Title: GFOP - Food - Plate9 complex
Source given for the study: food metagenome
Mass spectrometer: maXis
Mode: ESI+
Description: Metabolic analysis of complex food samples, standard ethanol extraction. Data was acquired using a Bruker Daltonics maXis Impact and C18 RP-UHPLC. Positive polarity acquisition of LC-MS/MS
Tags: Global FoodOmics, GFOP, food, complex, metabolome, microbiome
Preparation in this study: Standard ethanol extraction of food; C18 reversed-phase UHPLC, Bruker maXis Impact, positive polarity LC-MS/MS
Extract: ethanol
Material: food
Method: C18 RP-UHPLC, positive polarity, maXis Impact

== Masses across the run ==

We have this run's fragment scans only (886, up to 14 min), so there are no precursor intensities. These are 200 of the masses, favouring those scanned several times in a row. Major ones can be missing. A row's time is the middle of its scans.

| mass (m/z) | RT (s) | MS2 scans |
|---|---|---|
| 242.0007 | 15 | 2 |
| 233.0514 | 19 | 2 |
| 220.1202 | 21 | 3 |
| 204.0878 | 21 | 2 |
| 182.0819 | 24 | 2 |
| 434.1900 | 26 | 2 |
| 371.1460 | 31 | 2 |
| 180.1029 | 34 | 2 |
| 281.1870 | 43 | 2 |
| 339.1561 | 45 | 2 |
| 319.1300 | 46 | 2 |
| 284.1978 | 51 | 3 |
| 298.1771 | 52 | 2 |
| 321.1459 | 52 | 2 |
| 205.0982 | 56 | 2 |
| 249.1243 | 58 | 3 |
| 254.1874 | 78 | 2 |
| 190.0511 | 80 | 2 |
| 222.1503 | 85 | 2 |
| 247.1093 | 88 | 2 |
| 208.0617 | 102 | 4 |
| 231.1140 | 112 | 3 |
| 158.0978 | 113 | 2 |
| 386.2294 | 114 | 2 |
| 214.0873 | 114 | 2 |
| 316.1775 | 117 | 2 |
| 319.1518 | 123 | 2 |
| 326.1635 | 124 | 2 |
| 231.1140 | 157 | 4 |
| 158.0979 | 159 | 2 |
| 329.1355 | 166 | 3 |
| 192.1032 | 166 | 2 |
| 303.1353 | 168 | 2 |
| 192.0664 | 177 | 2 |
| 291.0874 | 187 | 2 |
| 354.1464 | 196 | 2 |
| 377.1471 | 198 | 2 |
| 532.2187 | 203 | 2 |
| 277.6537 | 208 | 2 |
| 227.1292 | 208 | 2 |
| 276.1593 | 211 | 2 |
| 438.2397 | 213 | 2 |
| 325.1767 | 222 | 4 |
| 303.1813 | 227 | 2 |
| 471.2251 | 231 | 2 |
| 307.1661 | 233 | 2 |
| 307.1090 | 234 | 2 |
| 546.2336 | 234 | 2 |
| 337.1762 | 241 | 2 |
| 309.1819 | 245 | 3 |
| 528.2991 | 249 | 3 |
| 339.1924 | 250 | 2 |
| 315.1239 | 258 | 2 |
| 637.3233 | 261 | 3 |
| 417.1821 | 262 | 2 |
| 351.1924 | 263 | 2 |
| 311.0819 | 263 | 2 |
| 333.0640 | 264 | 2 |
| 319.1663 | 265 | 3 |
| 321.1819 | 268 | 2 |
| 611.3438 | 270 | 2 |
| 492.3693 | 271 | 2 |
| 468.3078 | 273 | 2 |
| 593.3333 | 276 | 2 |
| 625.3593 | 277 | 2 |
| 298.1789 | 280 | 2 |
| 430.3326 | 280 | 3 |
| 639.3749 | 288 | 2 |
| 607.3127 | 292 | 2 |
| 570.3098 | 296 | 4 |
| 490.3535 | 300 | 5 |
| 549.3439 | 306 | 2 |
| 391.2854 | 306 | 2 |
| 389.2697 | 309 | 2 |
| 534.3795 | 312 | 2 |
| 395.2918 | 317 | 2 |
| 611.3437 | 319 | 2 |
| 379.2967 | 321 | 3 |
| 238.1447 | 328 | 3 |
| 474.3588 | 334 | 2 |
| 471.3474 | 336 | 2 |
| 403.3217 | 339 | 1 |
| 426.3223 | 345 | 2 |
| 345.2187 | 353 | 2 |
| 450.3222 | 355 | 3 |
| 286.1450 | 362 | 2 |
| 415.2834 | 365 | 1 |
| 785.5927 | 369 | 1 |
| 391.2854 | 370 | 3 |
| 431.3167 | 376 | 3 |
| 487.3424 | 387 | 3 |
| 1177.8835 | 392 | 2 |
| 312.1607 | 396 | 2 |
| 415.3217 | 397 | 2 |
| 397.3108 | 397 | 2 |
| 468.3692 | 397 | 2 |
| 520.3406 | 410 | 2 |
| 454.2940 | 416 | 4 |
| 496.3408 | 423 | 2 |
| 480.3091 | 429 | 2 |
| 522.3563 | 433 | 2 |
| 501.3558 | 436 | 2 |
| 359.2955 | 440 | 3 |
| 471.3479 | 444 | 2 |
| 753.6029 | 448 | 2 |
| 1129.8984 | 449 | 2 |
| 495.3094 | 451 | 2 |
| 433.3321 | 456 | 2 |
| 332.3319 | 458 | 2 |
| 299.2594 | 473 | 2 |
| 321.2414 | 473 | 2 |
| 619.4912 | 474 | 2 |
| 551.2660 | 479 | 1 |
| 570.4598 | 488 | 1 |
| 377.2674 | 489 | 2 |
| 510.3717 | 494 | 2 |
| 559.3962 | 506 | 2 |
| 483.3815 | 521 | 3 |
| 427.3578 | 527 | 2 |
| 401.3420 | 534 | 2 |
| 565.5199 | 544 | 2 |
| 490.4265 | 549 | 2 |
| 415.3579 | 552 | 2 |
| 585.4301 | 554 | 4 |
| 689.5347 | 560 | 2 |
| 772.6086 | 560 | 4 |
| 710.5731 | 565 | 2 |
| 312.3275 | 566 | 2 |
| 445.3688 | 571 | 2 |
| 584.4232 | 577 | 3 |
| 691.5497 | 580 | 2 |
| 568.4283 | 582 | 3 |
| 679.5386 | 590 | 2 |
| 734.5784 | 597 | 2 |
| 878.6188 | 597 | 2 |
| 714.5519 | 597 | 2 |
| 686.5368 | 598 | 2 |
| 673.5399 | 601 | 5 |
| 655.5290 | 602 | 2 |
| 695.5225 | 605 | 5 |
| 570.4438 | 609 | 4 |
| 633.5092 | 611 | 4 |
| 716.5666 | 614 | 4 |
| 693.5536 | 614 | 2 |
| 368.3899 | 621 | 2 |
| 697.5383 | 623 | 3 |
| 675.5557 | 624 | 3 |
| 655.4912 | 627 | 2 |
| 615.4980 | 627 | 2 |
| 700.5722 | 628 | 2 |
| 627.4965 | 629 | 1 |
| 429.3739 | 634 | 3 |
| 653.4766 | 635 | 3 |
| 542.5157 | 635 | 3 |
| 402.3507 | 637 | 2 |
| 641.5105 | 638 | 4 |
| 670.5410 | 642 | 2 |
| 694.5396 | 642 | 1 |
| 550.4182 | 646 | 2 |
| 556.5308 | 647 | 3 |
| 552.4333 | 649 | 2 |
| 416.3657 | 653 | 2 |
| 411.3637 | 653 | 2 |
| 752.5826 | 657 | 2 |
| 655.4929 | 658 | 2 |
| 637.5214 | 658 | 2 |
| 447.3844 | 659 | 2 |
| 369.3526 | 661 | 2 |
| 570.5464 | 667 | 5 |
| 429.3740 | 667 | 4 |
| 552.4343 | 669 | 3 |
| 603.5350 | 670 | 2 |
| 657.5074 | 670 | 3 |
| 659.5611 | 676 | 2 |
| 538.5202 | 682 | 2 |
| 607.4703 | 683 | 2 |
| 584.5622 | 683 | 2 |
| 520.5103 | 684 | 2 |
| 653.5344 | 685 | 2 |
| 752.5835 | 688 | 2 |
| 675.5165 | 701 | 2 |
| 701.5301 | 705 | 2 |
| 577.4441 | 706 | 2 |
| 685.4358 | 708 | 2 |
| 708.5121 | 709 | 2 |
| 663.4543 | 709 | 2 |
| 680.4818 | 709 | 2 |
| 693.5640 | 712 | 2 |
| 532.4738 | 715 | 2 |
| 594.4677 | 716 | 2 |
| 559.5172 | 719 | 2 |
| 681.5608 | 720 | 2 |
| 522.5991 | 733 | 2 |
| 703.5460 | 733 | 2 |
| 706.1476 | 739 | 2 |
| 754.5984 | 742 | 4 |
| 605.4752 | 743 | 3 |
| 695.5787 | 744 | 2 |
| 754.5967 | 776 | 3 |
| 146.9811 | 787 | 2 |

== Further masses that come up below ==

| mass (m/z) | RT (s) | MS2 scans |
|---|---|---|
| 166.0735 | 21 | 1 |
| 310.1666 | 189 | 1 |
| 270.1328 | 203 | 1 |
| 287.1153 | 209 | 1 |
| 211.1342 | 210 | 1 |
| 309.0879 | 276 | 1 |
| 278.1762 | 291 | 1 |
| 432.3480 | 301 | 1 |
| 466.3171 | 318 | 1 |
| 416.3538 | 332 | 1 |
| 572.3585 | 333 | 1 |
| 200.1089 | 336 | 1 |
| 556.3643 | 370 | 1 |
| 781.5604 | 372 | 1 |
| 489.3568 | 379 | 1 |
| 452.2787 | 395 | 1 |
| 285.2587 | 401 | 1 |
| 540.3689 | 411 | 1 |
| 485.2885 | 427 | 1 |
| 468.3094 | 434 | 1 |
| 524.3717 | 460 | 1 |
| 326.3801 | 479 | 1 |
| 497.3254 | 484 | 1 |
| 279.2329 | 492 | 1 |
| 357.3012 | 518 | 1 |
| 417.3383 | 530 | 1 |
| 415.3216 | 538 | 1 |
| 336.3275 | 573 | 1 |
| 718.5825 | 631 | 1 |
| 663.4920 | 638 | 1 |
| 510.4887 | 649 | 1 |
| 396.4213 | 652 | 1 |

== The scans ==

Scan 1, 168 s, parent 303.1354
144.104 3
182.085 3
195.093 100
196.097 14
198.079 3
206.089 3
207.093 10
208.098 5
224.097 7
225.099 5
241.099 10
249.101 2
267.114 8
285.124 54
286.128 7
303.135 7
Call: [M+H]+ of C16H18N2O4; best candidate, uncertain: Aspergillspin B, OCC(O)C(O)CC(O)c1nccc2c1[nH]c1ccccc12. Class: Harmala alkaloids.
Structure candidates for C16H18N2O4 [M+H]+, most likely first:
- Aspergillspin B, OCC(O)C(O)CC(O)c1nccc2c1[nH]c1ccccc12, p=0.62
- other, p=0.38
Assigned peaks:
- 303.135 C16H19N2O4+ precursor
- 285.124 C16H17N2O3+ (H2O lost)
- 267.114 C16H15N2O2+ (2 H2O lost)
- 241.099 C14H13N2O2+ (C2H6O2 lost)
- 208.098 C11H14NO3+ (C5H5NO lost)
- 207.093 C14H11N2+
- 195.093 C13H11N2+

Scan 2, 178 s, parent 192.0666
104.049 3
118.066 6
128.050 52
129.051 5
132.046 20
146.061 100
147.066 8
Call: C10H9NO3, seen as [M+H]+. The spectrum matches (2-oxo-2,3-dihydro-1H-indol-3-yl)acetic acid, O=C(O)CC1C(O)=Nc2ccccc21 (MSI level 2). The spectrum does not separate it from 2-oxo-1,2,3,4-tetrahydroquinoline-4-carboxylic acid (O=C1CC(C(=O)O)c2ccccc2N1).
Assigned peaks:
- 146.061 C9H8NO+ (CH2O2 lost)
- 132.046 C8H6NO+ (C2H4O2 lost)
- 128.050 C9H6N+ (CH2O2 + H2O lost)
- 118.066 C8H8N+ (C2H2O3 lost)
- 104.049 C7H6N+ (C3H4O3 lost)

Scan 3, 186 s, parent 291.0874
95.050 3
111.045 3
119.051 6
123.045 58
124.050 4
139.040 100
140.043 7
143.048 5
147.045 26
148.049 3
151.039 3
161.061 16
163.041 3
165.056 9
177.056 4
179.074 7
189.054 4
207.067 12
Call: [M+H]+ of epicatechin (C15H14O6); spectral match. Oc1cc(O)c2c(c1)OC(c1ccc(O)c(O)c1)C(O)C2 The spectrum does not separate it from 3`,4,4`,5,7-Pentahydroxyflavan (Oc1cc(O)c2c(c1)OC(c1ccc(O)c(O)c1)CC2O).
Assigned peaks:
- 207.067 C11H11O4+ (C4H4O2 lost)
- 177.056 C10H9O3+
- 165.056 C9H9O3+
- 163.041 C9H7O3+
- 161.061 C10H9O2+
- 147.045 C9H7O2+
- 139.040 C7H7O3+
- 123.045 C7H7O2+
- 119.051 C8H7O+
- 111.045 C6H7O2+

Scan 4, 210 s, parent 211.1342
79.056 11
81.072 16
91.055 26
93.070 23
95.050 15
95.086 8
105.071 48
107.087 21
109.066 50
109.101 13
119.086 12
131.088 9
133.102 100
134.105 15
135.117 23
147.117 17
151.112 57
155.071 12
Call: Putatively Jasmonic acid (C12H18O3, [M+H]+): CCC=CCC1C(=O)CCC1CC(=O)O. Compound class: Lipids and lipid-like molecules > Fatty Acyls.
Assigned peaks:
- 155.071 C8H11O3+ (*CC1C(=O)CCC1CC(=O)O)
- 151.112 C10H15O+ (*C1CCC(=O)C1CC=CCC)
- 147.117 C11H15+ (CH2O2 + H2O lost)
- 133.102 C10H13+ (C2H6O3 lost)
- 119.086 C9H11+ (C3H8O3 lost)
- 109.101 C8H13+
- 109.066 C7H9O+
- 107.087 C8H11+
- 105.071 C8H9+
- 95.086 C7H11+
- 95.050 C6H7O+
- 93.070 C7H9+
- 91.055 C7H7+

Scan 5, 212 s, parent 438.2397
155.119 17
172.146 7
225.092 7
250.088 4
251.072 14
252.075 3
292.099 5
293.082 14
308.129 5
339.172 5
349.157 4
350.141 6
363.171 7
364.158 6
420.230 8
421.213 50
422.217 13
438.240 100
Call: [M+H]+ of Lunarine (C25H31N3O4); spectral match. O=C1CCC23C=CC(=O)NCCCCNCCCNC(=O)C=Cc4ccc(c2c4)OC3C1. Class: Organoheterocyclic compounds / Coumarans.
Assigned peaks:
- 438.240 C25H32N3O4+ precursor
- 421.213 C25H29N2O4+ (NH3 lost)
- 420.230 C25H30N3O3+ (H2O lost)
- 364.158 C22H22NO4+ (C3H10N2 lost)
- 363.171 C22H23N2O3+ (C3H9NO lost)
- 350.141 C21H20NO4+ (C4H12N2 lost)
- 349.157 C21H21N2O3+ (C4H11NO lost)
- 339.172 C20H23N2O3+ (C5H9NO lost)
- 293.082 C18H13O4+
- 292.099 C18H14NO3+
- 251.072 C16H11O3+
- 225.092 C15H13O2+
- 172.146 C8H18N3O+
- 155.119 C8H15N2O+

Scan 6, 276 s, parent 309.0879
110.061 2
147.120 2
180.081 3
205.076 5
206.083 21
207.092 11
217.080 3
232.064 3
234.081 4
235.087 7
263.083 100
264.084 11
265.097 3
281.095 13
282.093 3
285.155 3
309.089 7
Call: Likely Flazin, O=C(O)c1cc2c([nH]c3ccccc32)c(-c2ccc(CO)o2)n1 (C17H12N2O4, [M+H]+). Class: Harmala alkaloids.
Structure candidates for C17H12N2O4 [M+H]+, most likely first:
- Flazin, O=C(O)c1cc2c([nH]c3ccccc32)c(-c2ccc(CO)o2)n1, p=0.80
- other, p=0.20
Assigned peaks:
- 309.089 C17H13N2O4+ precursor
- 281.095 C16H13N2O3+ (CO lost)
- 263.083 C16H11N2O2+ (CH2O2 lost)
- 235.087 C15H11N2O+ (C2H2O3 lost)
- 205.076 C14H9N2+

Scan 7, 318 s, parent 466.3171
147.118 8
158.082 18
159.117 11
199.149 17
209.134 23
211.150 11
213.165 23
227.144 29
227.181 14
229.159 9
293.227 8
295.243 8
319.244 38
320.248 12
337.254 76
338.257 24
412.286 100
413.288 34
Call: Level 3: C26H43NO6 | [M+H]+ | glycocholic acid or isomer | CC(CCC(=O)NCC(=O)O)C1CCC2C3C(O)CC4CC(O)CCC4(C)C3CC(O)C12C The isomer glycohyocholic acid (CC(CCC(=O)NCC(=O)O)C1CCC2C3C(O)C(O)C4CC(O)CCC4(C)C3CCC12C) fits about as well.
Assigned peaks:
- 412.286 C26H38NO3+ (3 H2O lost)
- 337.254 C24H33O+
- 319.244 C24H31+
- 229.159 C16H21O+
- 227.181 C17H23+
- 227.144 C16H19O+
- 213.165 C16H21+
- 211.150 C16H19+
- 209.134 C16H17+
- 199.149 C15H19+
- 159.117 C12H15+
- 158.082 C7H12NO3+
- 147.118 C11H15+

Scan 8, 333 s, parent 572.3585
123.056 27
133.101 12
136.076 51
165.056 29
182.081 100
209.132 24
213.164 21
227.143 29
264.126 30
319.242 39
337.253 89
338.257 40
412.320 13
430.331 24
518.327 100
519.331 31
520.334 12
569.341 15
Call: [M+H]+ of C33H49NO7: Tyr-CA, CC(CCC(=O)NC(Cc1ccc(O)cc1)C(=O)O)C1CCC2C3C(O)CC4CC(O)CCC4(C)C3CC(O)C12C, or an isomer much like it. Class: Steroids and steroid derivatives.
Structure candidates for C33H49NO7 [M+H]+, most likely first:
- Tyr-CA, CC(CCC(=O)NC(Cc1ccc(O)cc1)C(=O)O)C1CCC2C3C(O)CC4CC(O)CCC4(C)C3CC(O)C12C, p=0.40
- CC(CCC(=O)NC(Cc1ccc(O)cc1)C(=O)O)C1C(O)CC2C3C(O)CC4CC(O)CCC4(C)C3CCC21C (in silico), p=0.03
- other, p=0.57
Assigned peaks:
- 337.253 C24H33O+
- 264.126 C14H18NO4+
- 165.056 C9H9O3+
- 136.076 C8H10NO+
- 133.101 C10H13+

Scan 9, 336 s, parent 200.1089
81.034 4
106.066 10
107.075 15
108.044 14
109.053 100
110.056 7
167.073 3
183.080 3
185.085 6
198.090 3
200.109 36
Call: Tentatively 3-(4-methylanilino)phenol, Cc1ccc(Nc2cccc(O)c2)cc1 or a related isomer (C13H13NO, [M+H]+). Class: Benzene and substituted derivatives.
Assigned peaks:
- 200.109 C13H14NO+ precursor
- 109.053 C6H7NO+•
- 108.044 C6H6NO+ (C7H8 lost)
- 107.075 C7H9N+•
- 106.066 C7H8N+ (C6H6O lost)

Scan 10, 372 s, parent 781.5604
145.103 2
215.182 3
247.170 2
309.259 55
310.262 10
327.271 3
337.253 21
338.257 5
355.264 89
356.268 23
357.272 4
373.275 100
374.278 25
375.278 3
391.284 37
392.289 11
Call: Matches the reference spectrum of 12-Ketolithocholic acid. Formula C24H38O4, ion [2M+H]+, structure CC(CCC(=O)O)C1CCC2C3CCC4CC(O)CCC4(C)C3CC(=O)C12C. Compound class: Lipids and lipid-like molecules > Steroids and steroid derivatives.
Assigned peaks:
- 373.275 C24H37O3+
- 355.264 C24H35O2+
- 327.271 C23H35O+
- 309.259 C23H33+
- 247.170 C16H23O2+

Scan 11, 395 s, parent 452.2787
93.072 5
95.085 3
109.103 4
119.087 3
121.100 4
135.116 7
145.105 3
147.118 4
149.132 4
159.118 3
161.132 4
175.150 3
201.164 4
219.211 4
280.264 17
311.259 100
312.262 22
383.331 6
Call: Level 3: LPE 16:1 | C21H42NO7P | [M+H]+.
Assigned peaks:
- 311.259 C19H35O3+
- 280.264 C18H34NO+

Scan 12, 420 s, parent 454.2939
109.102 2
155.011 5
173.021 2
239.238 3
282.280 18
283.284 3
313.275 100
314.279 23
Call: [M+H]+ of LPE 16:0, C21H44NO7P (rule-based lipid annotation). Branching and the place of the chain on the backbone are not determined.
Assigned peaks:
- 313.275 C19H37O3+
- 282.280 C18H36NO+
- 155.011 C3H8O5P+

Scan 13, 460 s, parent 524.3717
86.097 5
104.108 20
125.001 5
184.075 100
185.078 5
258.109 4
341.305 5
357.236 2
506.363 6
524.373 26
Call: LPC 18:0, C26H54NO7P, [M+H]+; lysophosphatidylcholine by its class-specific fragments.
Assigned peaks:
- 524.373 C26H55NO7P+ precursor
- 506.363 C26H53NO6P+ (H2O lost)
- 184.075 C5H15NO4P+
- 125.001 C2H6O4P+
- 104.108 C5H14NO+
- 86.097 C5H12N+

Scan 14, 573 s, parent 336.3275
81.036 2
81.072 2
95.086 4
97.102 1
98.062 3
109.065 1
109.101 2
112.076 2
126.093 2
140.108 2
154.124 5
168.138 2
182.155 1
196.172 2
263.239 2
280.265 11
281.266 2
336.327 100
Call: Likely the lipid FA 18:2 amide of isobutylamine (C22H41NO, [M+H]+).
Assigned peaks:
- 336.327 C22H42NO+ precursor
- 280.265 C18H34NO+ (C4H8 lost)
- 263.239 C18H31O+ (C4H11N lost)
- 196.172 C12H22NO+
- 182.155 C11H20NO+
- 154.124 C9H16NO+
- 140.108 C8H14NO+
- 126.093 C7H12NO+
- 112.076 C6H10NO+
- 109.101 C8H13+
- 109.065 C7H9O+
- 98.062 C5H8NO+
- 97.102 C7H13+
- 95.086 C7H11+

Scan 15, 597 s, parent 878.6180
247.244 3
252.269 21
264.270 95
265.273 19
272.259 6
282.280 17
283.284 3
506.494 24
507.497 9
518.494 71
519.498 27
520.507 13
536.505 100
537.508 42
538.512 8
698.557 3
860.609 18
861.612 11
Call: Tentatively the lipid Hex2Cer 34:1;O3 (C46H87NO14, [M+H]+).
Assigned peaks:
- 536.505 C34H66NO3+
- 518.494 C34H64NO2+
- 506.494 C33H64NO2+
- 282.280 C18H36NO+
- 272.259 C16H34NO2+
- 264.270 C18H34N+
- 252.269 C17H34N+

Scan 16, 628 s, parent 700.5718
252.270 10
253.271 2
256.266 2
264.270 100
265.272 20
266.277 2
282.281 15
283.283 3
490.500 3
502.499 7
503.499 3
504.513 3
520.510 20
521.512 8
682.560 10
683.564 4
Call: HexCer 18:1;O2/16:0, C40H77NO8, [M+H]+; hexosylceramide by its class-specific fragments.
Assigned peaks:
- 520.510 C34H66NO2+
- 502.499 C34H64NO+
- 282.281 C18H36NO+
- 264.270 C18H34N+
- 252.270 C17H34N+

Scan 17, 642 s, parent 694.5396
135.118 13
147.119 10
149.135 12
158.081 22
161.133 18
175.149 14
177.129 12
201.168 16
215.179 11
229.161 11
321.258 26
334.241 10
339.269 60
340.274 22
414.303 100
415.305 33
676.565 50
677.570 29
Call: Tentatively CCCCCC=CCC=CCCCCCCCC(=O)OC1CCC2(C)C(CCC3C2CC(O)C2(C)C(C(C)CCC(=O)NCC(=O)O)CCC32)C1 or a related isomer (C44H73NO6, [M+H-H2O]+).
Assigned peaks:
- 414.303 C26H40NO3+
- 339.269 C24H35O+
- 334.241 C20H32NO3+
- 229.161 C16H21O+
- 177.129 C12H17O+
- 175.149 C13H19+
- 161.133 C12H17+
- 158.081 C7H12NO3+
- 147.119 C11H15+
- 135.118 C10H15+

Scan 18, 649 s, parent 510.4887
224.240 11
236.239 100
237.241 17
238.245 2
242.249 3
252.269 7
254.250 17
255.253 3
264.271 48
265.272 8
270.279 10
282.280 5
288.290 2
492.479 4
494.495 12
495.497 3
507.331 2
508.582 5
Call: [M+H]+ of Cer 32:1;O2, C32H63NO3 (rule-based lipid annotation).
Assigned peaks:
- 282.280 C18H36NO+
- 264.271 C18H34N+
- 254.250 C16H32NO+
- 252.269 C17H34N+
- 236.239 C16H30N+

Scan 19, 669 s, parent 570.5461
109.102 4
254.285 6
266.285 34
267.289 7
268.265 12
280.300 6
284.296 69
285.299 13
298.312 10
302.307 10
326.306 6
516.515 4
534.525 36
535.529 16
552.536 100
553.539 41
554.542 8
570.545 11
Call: Tentatively the lipid Cer 35:0;O3 (C35H71NO4, [M+H]+).
Assigned peaks:
- 570.545 C35H72NO4+ precursor
- 552.536 C35H70NO3+ (H2O lost)
- 534.525 C35H68NO2+ (2 H2O lost)
- 516.515 C35H66NO+ (3 H2O lost)
- 326.306 C20H40NO2+
- 302.307 C18H40NO2+
- 298.312 C19H40NO+
- 284.296 C18H38NO+
- 280.300 C19H38N+
- 268.265 C17H34NO+
- 266.285 C18H36N+
- 254.285 C17H36N+
- 109.102 C8H13+

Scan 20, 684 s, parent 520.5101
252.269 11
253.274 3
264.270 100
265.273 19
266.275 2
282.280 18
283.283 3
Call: Level 3: Cer 18:1;O2/16:0 | C34H67NO3 | [M+H-H2O]+.
Assigned peaks:
- 282.280 C18H36NO+
- 264.270 C18H34N+
- 252.269 C17H34N+

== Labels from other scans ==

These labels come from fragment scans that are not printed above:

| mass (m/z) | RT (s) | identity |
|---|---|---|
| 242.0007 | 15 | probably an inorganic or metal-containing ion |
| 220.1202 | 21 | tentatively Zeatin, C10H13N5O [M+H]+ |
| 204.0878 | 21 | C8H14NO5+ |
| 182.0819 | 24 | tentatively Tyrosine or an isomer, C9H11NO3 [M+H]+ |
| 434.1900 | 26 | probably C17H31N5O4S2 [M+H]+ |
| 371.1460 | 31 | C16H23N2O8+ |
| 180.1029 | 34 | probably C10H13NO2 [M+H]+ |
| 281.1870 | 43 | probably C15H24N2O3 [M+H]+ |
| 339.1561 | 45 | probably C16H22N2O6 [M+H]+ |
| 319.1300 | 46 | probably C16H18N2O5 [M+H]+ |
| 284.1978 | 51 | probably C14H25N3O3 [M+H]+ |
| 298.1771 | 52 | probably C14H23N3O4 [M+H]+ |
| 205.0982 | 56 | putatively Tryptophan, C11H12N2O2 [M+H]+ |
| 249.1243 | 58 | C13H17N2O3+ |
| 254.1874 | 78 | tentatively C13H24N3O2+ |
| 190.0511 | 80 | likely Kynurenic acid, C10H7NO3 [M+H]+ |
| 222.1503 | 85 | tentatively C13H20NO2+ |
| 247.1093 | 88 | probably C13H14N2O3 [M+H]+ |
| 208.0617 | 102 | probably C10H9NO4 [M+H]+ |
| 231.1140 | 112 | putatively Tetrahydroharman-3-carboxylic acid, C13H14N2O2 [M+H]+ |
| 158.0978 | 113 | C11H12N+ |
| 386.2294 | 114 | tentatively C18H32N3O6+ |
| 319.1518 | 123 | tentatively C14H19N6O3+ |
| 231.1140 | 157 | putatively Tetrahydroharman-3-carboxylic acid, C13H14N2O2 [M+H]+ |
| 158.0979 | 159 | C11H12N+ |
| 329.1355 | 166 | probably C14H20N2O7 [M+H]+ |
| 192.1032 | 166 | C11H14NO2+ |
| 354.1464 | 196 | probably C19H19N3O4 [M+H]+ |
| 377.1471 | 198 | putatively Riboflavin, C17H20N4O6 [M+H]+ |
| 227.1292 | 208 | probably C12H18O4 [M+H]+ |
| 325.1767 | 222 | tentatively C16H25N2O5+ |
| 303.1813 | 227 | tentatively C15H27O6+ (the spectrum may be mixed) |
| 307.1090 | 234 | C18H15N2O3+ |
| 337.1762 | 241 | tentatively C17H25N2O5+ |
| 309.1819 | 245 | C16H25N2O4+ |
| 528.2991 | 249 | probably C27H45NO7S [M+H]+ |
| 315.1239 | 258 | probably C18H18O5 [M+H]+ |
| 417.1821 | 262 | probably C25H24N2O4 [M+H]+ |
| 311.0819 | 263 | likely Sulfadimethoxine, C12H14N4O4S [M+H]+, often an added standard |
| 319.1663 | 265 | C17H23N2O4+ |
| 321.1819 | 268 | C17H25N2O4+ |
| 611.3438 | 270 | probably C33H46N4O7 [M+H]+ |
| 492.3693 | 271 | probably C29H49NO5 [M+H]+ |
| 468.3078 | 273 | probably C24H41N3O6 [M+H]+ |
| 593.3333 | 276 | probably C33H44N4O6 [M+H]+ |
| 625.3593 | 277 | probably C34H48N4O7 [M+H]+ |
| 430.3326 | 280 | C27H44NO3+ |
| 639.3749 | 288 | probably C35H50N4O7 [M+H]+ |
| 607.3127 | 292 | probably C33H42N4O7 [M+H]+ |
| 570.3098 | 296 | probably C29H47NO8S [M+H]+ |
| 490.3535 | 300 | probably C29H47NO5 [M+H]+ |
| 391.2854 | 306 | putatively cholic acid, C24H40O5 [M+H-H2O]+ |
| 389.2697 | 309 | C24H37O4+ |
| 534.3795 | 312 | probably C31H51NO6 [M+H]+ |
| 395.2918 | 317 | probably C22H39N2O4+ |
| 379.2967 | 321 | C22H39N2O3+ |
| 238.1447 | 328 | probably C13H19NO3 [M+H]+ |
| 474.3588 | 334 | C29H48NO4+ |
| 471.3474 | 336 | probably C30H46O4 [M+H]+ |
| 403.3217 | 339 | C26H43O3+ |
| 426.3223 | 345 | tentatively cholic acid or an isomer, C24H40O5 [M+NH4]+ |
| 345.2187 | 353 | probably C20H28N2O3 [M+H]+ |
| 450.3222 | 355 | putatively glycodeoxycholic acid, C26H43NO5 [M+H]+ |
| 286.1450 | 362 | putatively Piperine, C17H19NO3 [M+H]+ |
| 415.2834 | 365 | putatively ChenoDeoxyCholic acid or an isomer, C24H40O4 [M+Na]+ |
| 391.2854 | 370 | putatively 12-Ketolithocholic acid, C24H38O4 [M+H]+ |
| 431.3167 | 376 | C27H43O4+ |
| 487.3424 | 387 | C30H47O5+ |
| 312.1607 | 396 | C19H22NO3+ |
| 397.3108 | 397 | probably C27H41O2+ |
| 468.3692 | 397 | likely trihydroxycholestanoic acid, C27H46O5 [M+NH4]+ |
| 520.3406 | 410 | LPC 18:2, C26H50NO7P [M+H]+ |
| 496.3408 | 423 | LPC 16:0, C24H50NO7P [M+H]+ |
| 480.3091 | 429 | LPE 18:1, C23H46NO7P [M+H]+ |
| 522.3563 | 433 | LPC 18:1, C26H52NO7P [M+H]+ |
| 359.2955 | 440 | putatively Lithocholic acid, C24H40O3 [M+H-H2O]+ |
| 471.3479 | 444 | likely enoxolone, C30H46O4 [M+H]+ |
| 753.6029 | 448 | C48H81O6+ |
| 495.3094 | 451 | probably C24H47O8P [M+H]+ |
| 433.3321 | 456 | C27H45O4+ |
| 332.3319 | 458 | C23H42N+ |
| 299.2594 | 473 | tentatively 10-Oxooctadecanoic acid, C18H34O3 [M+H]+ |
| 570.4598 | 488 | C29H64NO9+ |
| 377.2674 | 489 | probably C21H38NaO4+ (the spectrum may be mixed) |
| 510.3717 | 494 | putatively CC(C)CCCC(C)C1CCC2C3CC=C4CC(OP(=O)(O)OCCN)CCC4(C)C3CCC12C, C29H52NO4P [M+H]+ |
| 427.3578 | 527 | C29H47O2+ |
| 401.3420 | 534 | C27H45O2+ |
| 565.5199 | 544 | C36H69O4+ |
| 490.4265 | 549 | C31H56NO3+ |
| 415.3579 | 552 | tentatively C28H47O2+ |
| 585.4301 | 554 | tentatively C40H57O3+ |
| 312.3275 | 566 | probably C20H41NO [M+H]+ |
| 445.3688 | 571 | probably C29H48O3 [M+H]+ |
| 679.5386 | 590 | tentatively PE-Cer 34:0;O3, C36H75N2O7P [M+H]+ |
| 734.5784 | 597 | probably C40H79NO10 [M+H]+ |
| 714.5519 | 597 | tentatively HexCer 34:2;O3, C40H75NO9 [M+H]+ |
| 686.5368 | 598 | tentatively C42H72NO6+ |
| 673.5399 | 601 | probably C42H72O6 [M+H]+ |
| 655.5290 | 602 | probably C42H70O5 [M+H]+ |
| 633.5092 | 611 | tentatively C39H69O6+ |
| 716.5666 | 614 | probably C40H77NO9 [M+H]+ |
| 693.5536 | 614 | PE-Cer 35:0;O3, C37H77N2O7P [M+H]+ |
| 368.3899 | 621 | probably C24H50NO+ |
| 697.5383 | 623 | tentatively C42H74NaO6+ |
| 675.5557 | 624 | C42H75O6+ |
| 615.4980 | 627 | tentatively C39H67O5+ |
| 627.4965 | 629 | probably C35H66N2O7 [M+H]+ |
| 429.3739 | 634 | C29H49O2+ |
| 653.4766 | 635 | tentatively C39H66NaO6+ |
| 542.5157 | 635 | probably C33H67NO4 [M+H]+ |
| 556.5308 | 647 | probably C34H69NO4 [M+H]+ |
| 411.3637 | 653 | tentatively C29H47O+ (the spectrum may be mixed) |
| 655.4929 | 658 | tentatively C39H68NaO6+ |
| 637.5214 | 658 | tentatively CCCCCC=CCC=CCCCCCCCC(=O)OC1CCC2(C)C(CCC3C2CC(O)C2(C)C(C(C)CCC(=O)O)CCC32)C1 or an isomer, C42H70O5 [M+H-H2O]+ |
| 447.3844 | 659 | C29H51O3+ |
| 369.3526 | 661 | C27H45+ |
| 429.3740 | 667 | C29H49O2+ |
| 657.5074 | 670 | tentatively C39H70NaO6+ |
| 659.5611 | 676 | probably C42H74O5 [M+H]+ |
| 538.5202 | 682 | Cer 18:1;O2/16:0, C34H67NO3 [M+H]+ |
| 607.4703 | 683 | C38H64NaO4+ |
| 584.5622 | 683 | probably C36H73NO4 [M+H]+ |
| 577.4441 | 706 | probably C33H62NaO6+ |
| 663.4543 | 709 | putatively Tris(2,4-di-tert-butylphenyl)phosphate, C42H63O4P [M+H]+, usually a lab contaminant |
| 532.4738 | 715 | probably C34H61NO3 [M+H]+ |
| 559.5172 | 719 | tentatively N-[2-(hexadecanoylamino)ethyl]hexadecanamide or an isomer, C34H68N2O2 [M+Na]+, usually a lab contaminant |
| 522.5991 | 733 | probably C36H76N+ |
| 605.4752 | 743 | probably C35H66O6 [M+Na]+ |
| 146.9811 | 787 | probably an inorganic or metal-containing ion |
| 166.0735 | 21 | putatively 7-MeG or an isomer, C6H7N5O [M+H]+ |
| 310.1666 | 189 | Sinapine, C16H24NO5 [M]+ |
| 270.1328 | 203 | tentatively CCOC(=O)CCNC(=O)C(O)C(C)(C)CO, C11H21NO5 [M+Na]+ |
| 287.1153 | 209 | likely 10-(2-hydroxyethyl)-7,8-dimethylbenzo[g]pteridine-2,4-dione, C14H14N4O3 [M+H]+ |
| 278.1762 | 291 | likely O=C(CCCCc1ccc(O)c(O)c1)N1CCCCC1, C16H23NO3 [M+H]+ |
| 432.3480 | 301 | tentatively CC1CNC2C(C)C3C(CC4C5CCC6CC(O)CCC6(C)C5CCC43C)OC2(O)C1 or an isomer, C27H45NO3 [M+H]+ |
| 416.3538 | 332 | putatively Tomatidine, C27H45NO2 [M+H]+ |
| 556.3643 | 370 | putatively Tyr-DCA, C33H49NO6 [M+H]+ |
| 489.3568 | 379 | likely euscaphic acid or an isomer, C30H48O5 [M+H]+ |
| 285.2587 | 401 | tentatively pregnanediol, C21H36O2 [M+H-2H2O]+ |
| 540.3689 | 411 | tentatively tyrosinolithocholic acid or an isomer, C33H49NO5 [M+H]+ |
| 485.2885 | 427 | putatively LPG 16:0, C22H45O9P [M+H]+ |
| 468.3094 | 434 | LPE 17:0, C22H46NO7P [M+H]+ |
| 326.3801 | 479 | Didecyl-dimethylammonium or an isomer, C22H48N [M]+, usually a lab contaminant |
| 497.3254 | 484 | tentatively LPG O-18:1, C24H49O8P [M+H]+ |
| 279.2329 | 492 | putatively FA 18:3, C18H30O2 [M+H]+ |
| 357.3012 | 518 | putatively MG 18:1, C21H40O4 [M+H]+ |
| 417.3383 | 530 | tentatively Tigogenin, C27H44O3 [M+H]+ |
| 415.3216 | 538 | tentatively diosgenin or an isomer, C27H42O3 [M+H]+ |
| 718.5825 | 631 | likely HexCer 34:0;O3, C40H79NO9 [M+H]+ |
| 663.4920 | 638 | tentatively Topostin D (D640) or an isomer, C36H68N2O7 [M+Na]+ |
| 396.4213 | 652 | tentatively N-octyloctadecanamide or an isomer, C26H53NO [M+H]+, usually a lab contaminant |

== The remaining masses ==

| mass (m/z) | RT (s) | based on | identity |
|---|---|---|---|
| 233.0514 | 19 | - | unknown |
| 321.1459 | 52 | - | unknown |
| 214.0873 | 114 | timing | probably [M+H-NH3]+ of the molecule that gives 231.1140 (putatively Tetrahydroharman-3-carboxylic acid) |
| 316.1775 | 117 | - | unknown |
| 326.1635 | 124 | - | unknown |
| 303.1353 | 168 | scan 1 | tentatively Aspergillspin B, C16H18N2O4 [M+H]+ |
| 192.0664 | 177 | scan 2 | putatively (2-oxo-2,3-dihydro-1H-indol-3-yl)acetic acid or an isomer, C10H9NO3 [M+H]+ |
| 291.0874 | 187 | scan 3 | putatively epicatechin or an isomer, C15H14O6 [M+H]+ |
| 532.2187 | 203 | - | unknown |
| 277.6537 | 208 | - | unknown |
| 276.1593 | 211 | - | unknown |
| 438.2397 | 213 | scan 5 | putatively Lunarine, C25H31N3O4 [M+H]+ |
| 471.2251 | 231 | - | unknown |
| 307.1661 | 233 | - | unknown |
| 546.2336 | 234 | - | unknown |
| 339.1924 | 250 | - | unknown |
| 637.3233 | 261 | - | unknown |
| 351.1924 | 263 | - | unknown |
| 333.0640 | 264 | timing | probably [M+Na]+ of the molecule that gives 311.0819 (likely Sulfadimethoxine), often an added standard |
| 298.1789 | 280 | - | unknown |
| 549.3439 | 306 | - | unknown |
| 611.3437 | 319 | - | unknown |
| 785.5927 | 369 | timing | probably [2M+H]+ of the molecule that gives 415.2834 (putatively ChenoDeoxyCholic acid or an isomer) |
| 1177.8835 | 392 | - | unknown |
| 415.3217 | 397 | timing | probably [M+H-2H2O]+ of the molecule that gives 468.3692 (likely trihydroxycholestanoic acid) |
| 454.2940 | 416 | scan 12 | LPE 16:0, C21H44NO7P [M+H]+ |
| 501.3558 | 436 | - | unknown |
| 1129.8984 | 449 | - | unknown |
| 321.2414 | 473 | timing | probably [M+Na]+ of the molecule that gives 299.2594 (tentatively 10-Oxooctadecanoic acid) |
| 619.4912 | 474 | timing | probably [2M+Na]+ of the molecule that gives 299.2594 (tentatively 10-Oxooctadecanoic acid) |
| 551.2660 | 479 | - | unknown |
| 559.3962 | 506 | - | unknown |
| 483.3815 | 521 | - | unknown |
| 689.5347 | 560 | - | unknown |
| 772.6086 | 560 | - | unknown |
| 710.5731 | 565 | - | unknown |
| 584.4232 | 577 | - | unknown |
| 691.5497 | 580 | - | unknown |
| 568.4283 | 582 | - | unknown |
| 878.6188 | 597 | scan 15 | tentatively Hex2Cer 34:1;O3, C46H87NO14 [M+H]+ |
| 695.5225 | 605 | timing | probably [M+Na]+ of the molecule that gives 673.5399 (C42H72O6) |
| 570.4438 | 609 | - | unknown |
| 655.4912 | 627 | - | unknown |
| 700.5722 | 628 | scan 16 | HexCer 18:1;O2/16:0, C40H77NO8 [M+H]+ |
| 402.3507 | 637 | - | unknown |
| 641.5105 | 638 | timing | probably [M+H]+ of the molecule that gives 663.4920 (tentatively Topostin D (D640) or an isomer) |
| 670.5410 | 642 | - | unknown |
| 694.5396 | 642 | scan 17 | tentatively CCCCCC=CCC=CCCCCCCCC(=O)OC1CCC2(C)C(CCC3C2CC(O)C2(C)C(C(C)CCC(=O)NCC(=O)O)CCC32)C1 or an isomer, C44H73NO6 [M+H-H2O]+ |
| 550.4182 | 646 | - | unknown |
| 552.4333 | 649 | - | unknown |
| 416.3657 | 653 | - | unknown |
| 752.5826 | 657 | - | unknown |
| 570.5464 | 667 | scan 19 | tentatively Cer 35:0;O3, C35H71NO4 [M+H]+ |
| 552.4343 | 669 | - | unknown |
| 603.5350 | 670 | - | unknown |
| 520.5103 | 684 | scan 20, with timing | probably [M+H-H2O]+ of the molecule that gives 538.5202 (Cer 18:1;O2/16:0) |
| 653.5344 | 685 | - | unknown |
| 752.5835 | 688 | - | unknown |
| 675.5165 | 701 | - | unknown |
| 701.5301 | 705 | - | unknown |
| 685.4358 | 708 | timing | probably [M+Na]+ of the molecule that gives 663.4543 (putatively Tris(2,4-di-tert-butylphenyl)phosphate), usually a lab contaminant |
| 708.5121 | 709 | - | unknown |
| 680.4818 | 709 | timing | probably [M+NH4]+ of the molecule that gives 663.4543 (putatively Tris(2,4-di-tert-butylphenyl)phosphate), usually a lab contaminant |
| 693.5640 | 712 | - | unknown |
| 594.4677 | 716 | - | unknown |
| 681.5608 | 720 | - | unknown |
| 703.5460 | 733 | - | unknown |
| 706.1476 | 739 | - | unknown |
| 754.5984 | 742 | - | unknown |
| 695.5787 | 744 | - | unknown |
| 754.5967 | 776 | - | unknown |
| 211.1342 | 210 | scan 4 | putatively Jasmonic acid, C12H18O3 [M+H]+ |
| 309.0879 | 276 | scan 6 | likely Flazin, C17H12N2O4 [M+H]+ |
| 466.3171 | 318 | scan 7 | tentatively glycocholic acid or an isomer, C26H43NO6 [M+H]+ |
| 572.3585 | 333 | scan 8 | Tyr-CA or an isomer, C33H49NO7 [M+H]+ |
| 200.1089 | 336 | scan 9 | tentatively 3-(4-methylanilino)phenol or an isomer, C13H13NO [M+H]+ |
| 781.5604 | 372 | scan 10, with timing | probably [2M+H]+ of the molecule that gives 391.2854 (putatively 12-Ketolithocholic acid) |
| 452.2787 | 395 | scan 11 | LPE 16:1, C21H42NO7P [M+H]+ |
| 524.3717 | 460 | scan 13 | LPC 18:0, C26H54NO7P [M+H]+ |
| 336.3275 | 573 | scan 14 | likely FA 18:2 amide of isobutylamine, C22H41NO [M+H]+ |
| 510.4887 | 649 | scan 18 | Cer 32:1;O2, C32H63NO3 [M+H]+ |

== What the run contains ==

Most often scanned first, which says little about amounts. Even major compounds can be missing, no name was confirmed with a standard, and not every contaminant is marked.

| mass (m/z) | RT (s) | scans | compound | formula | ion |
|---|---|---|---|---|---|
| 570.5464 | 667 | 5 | tentatively Cer 35:0;O3 | C35H71NO4 | [M+H]+ |
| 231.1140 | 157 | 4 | putatively Tetrahydroharman-3-carboxylic acid | C13H14N2O2 | [M+H]+ |
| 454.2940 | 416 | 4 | LPE 16:0 | C21H44NO7P | [M+H]+ |
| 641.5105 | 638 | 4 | tentatively Topostin D (D640) or an isomer | C36H68N2O7 | probably [M+H]+ |
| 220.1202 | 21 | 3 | tentatively Zeatin | C10H13N5O | [M+H]+ |
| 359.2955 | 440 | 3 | putatively Lithocholic acid | C24H40O3 | [M+H-H2O]+ |
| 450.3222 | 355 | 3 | putatively glycodeoxycholic acid | C26H43NO5 | [M+H]+ |
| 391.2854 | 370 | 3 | putatively 12-Ketolithocholic acid | C24H38O4 | [M+H]+ |
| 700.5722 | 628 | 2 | HexCer 18:1;O2/16:0 | C40H77NO8 | [M+H]+ |
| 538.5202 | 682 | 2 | Cer 18:1;O2/16:0 | C34H67NO3 | [M+H]+ |
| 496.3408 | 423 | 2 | LPC 16:0 | C24H50NO7P | [M+H]+ |
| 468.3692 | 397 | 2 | likely trihydroxycholestanoic acid | C27H46O5 | [M+NH4]+ |
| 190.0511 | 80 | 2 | likely Kynurenic acid | C10H7NO3 | [M+H]+ |
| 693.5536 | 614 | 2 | PE-Cer 35:0;O3 | C37H77N2O7P | [M+H]+ |
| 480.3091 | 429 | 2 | LPE 18:1 | C23H46NO7P | [M+H]+ |
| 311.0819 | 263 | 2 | likely Sulfadimethoxine, often an added standard | C12H14N4O4S | [M+H]+ |
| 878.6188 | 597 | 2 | tentatively Hex2Cer 34:1;O3 | C46H87NO14 | [M+H]+ |
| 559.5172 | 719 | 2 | tentatively N-[2-(hexadecanoylamino)ethyl]hexadecanamide or an isomer, usually a lab contaminant | C34H68N2O2 | [M+Na]+ |
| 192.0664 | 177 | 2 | putatively (2-oxo-2,3-dihydro-1H-indol-3-yl)acetic acid or an isomer | C10H9NO3 | [M+H]+ |
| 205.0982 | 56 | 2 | putatively Tryptophan | C11H12N2O2 | [M+H]+ |
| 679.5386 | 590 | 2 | tentatively PE-Cer 34:0;O3 | C36H75N2O7P | [M+H]+ |
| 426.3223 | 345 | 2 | tentatively cholic acid or an isomer | C24H40O5 | [M+NH4]+ |
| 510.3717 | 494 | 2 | putatively CC(C)CCCC(C)C1CCC2C3CC=C4CC(OP(=O)(O)OCCN)CCC4(C)C3CCC12C | C29H52NO4P | [M+H]+ |
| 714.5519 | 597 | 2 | tentatively HexCer 34:2;O3 | C40H75NO9 | [M+H]+ |
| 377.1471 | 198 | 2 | putatively Riboflavin | C17H20N4O6 | [M+H]+ |
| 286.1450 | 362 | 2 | putatively Piperine | C17H19NO3 | [M+H]+ |
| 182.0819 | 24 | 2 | tentatively Tyrosine or an isomer | C9H11NO3 | [M+H]+ |
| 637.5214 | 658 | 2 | tentatively CCCCCC=CCC=CCCCCCCCC(=O)OC1CCC2(C)C(CCC3C2CC(O)C2(C)C(C(C)CCC(=O)O)CCC32)C1 or an isomer | C42H70O5 | [M+H-H2O]+ |
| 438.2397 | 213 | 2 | putatively Lunarine | C25H31N3O4 | [M+H]+ |
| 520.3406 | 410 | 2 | LPC 18:2 | C26H50NO7P | [M+H]+ |
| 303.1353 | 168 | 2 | tentatively Aspergillspin B | C16H18N2O4 | [M+H]+ |
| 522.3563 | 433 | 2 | LPC 18:1 | C26H52NO7P | [M+H]+ |
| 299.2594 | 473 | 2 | tentatively 10-Oxooctadecanoic acid | C18H34O3 | [M+H]+ |
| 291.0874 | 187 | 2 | putatively epicatechin or an isomer | C15H14O6 | [M+H]+ |
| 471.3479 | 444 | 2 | likely enoxolone | C30H46O4 | [M+H]+ |
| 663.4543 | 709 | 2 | putatively Tris(2,4-di-tert-butylphenyl)phosphate, usually a lab contaminant | C42H63O4P | [M+H]+ |
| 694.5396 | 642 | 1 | tentatively CCCCCC=CCC=CCCCCCCCC(=O)OC1CCC2(C)C(CCC3C2CC(O)C2(C)C(C(C)CCC(=O)NCC(=O)O)CCC32)C1 or an isomer | C44H73NO6 | [M+H-H2O]+ |
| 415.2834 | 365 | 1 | putatively ChenoDeoxyCholic acid or an isomer | C24H40O4 | [M+Na]+ |
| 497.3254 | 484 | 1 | tentatively LPG O-18:1 | C24H49O8P | [M+H]+ |
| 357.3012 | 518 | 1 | putatively MG 18:1 | C21H40O4 | [M+H]+ |
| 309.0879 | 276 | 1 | likely Flazin | C17H12N2O4 | [M+H]+ |
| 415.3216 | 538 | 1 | tentatively diosgenin or an isomer | C27H42O3 | [M+H]+ |
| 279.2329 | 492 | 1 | putatively FA 18:3 | C18H30O2 | [M+H]+ |
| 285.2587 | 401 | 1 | tentatively pregnanediol | C21H36O2 | [M+H-2H2O]+ |
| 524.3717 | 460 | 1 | LPC 18:0 | C26H54NO7P | [M+H]+ |
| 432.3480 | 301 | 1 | tentatively CC1CNC2C(C)C3C(CC4C5CCC6CC(O)CCC6(C)C5CCC43C)OC2(O)C1 or an isomer | C27H45NO3 | [M+H]+ |
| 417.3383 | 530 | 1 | tentatively Tigogenin | C27H44O3 | [M+H]+ |
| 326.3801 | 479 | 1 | Didecyl-dimethylammonium or an isomer, usually a lab contaminant | C22H48N | [M]+ |
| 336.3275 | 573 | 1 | likely FA 18:2 amide of isobutylamine | C22H41NO | [M+H]+ |
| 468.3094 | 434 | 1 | LPE 17:0 | C22H46NO7P | [M+H]+ |
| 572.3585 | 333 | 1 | Tyr-CA or an isomer | C33H49NO7 | [M+H]+ |
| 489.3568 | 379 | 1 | likely euscaphic acid or an isomer | C30H48O5 | [M+H]+ |
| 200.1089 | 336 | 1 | tentatively 3-(4-methylanilino)phenol or an isomer | C13H13NO | [M+H]+ |
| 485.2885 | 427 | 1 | putatively LPG 16:0 | C22H45O9P | [M+H]+ |
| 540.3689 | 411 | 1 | tentatively tyrosinolithocholic acid or an isomer | C33H49NO5 | [M+H]+ |
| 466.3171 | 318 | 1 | tentatively glycocholic acid or an isomer | C26H43NO6 | [M+H]+ |
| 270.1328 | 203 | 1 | tentatively CCOC(=O)CCNC(=O)C(O)C(C)(C)CO | C11H21NO5 | [M+Na]+ |
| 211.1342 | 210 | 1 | putatively Jasmonic acid | C12H18O3 | [M+H]+ |
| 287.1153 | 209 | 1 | likely 10-(2-hydroxyethyl)-7,8-dimethylbenzo[g]pteridine-2,4-dione | C14H14N4O3 | [M+H]+ |
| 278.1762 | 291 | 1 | likely O=C(CCCCc1ccc(O)c(O)c1)N1CCCCC1 | C16H23NO3 | [M+H]+ |
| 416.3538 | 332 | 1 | putatively Tomatidine | C27H45NO2 | [M+H]+ |
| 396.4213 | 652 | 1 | tentatively N-octyloctadecanamide or an isomer, usually a lab contaminant | C26H53NO | [M+H]+ |
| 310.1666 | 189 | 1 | Sinapine | C16H24NO5 | [M]+ |
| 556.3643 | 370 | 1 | putatively Tyr-DCA | C33H49NO6 | [M+H]+ |
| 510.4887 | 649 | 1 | Cer 32:1;O2 | C32H63NO3 | [M+H]+ |
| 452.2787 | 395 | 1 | LPE 16:1 | C21H42NO7P | [M+H]+ |
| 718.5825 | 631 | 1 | likely HexCer 34:0;O3 | C40H79NO9 | [M+H]+ |
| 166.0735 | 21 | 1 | putatively 7-MeG or an isomer | C6H7N5O | [M+H]+ |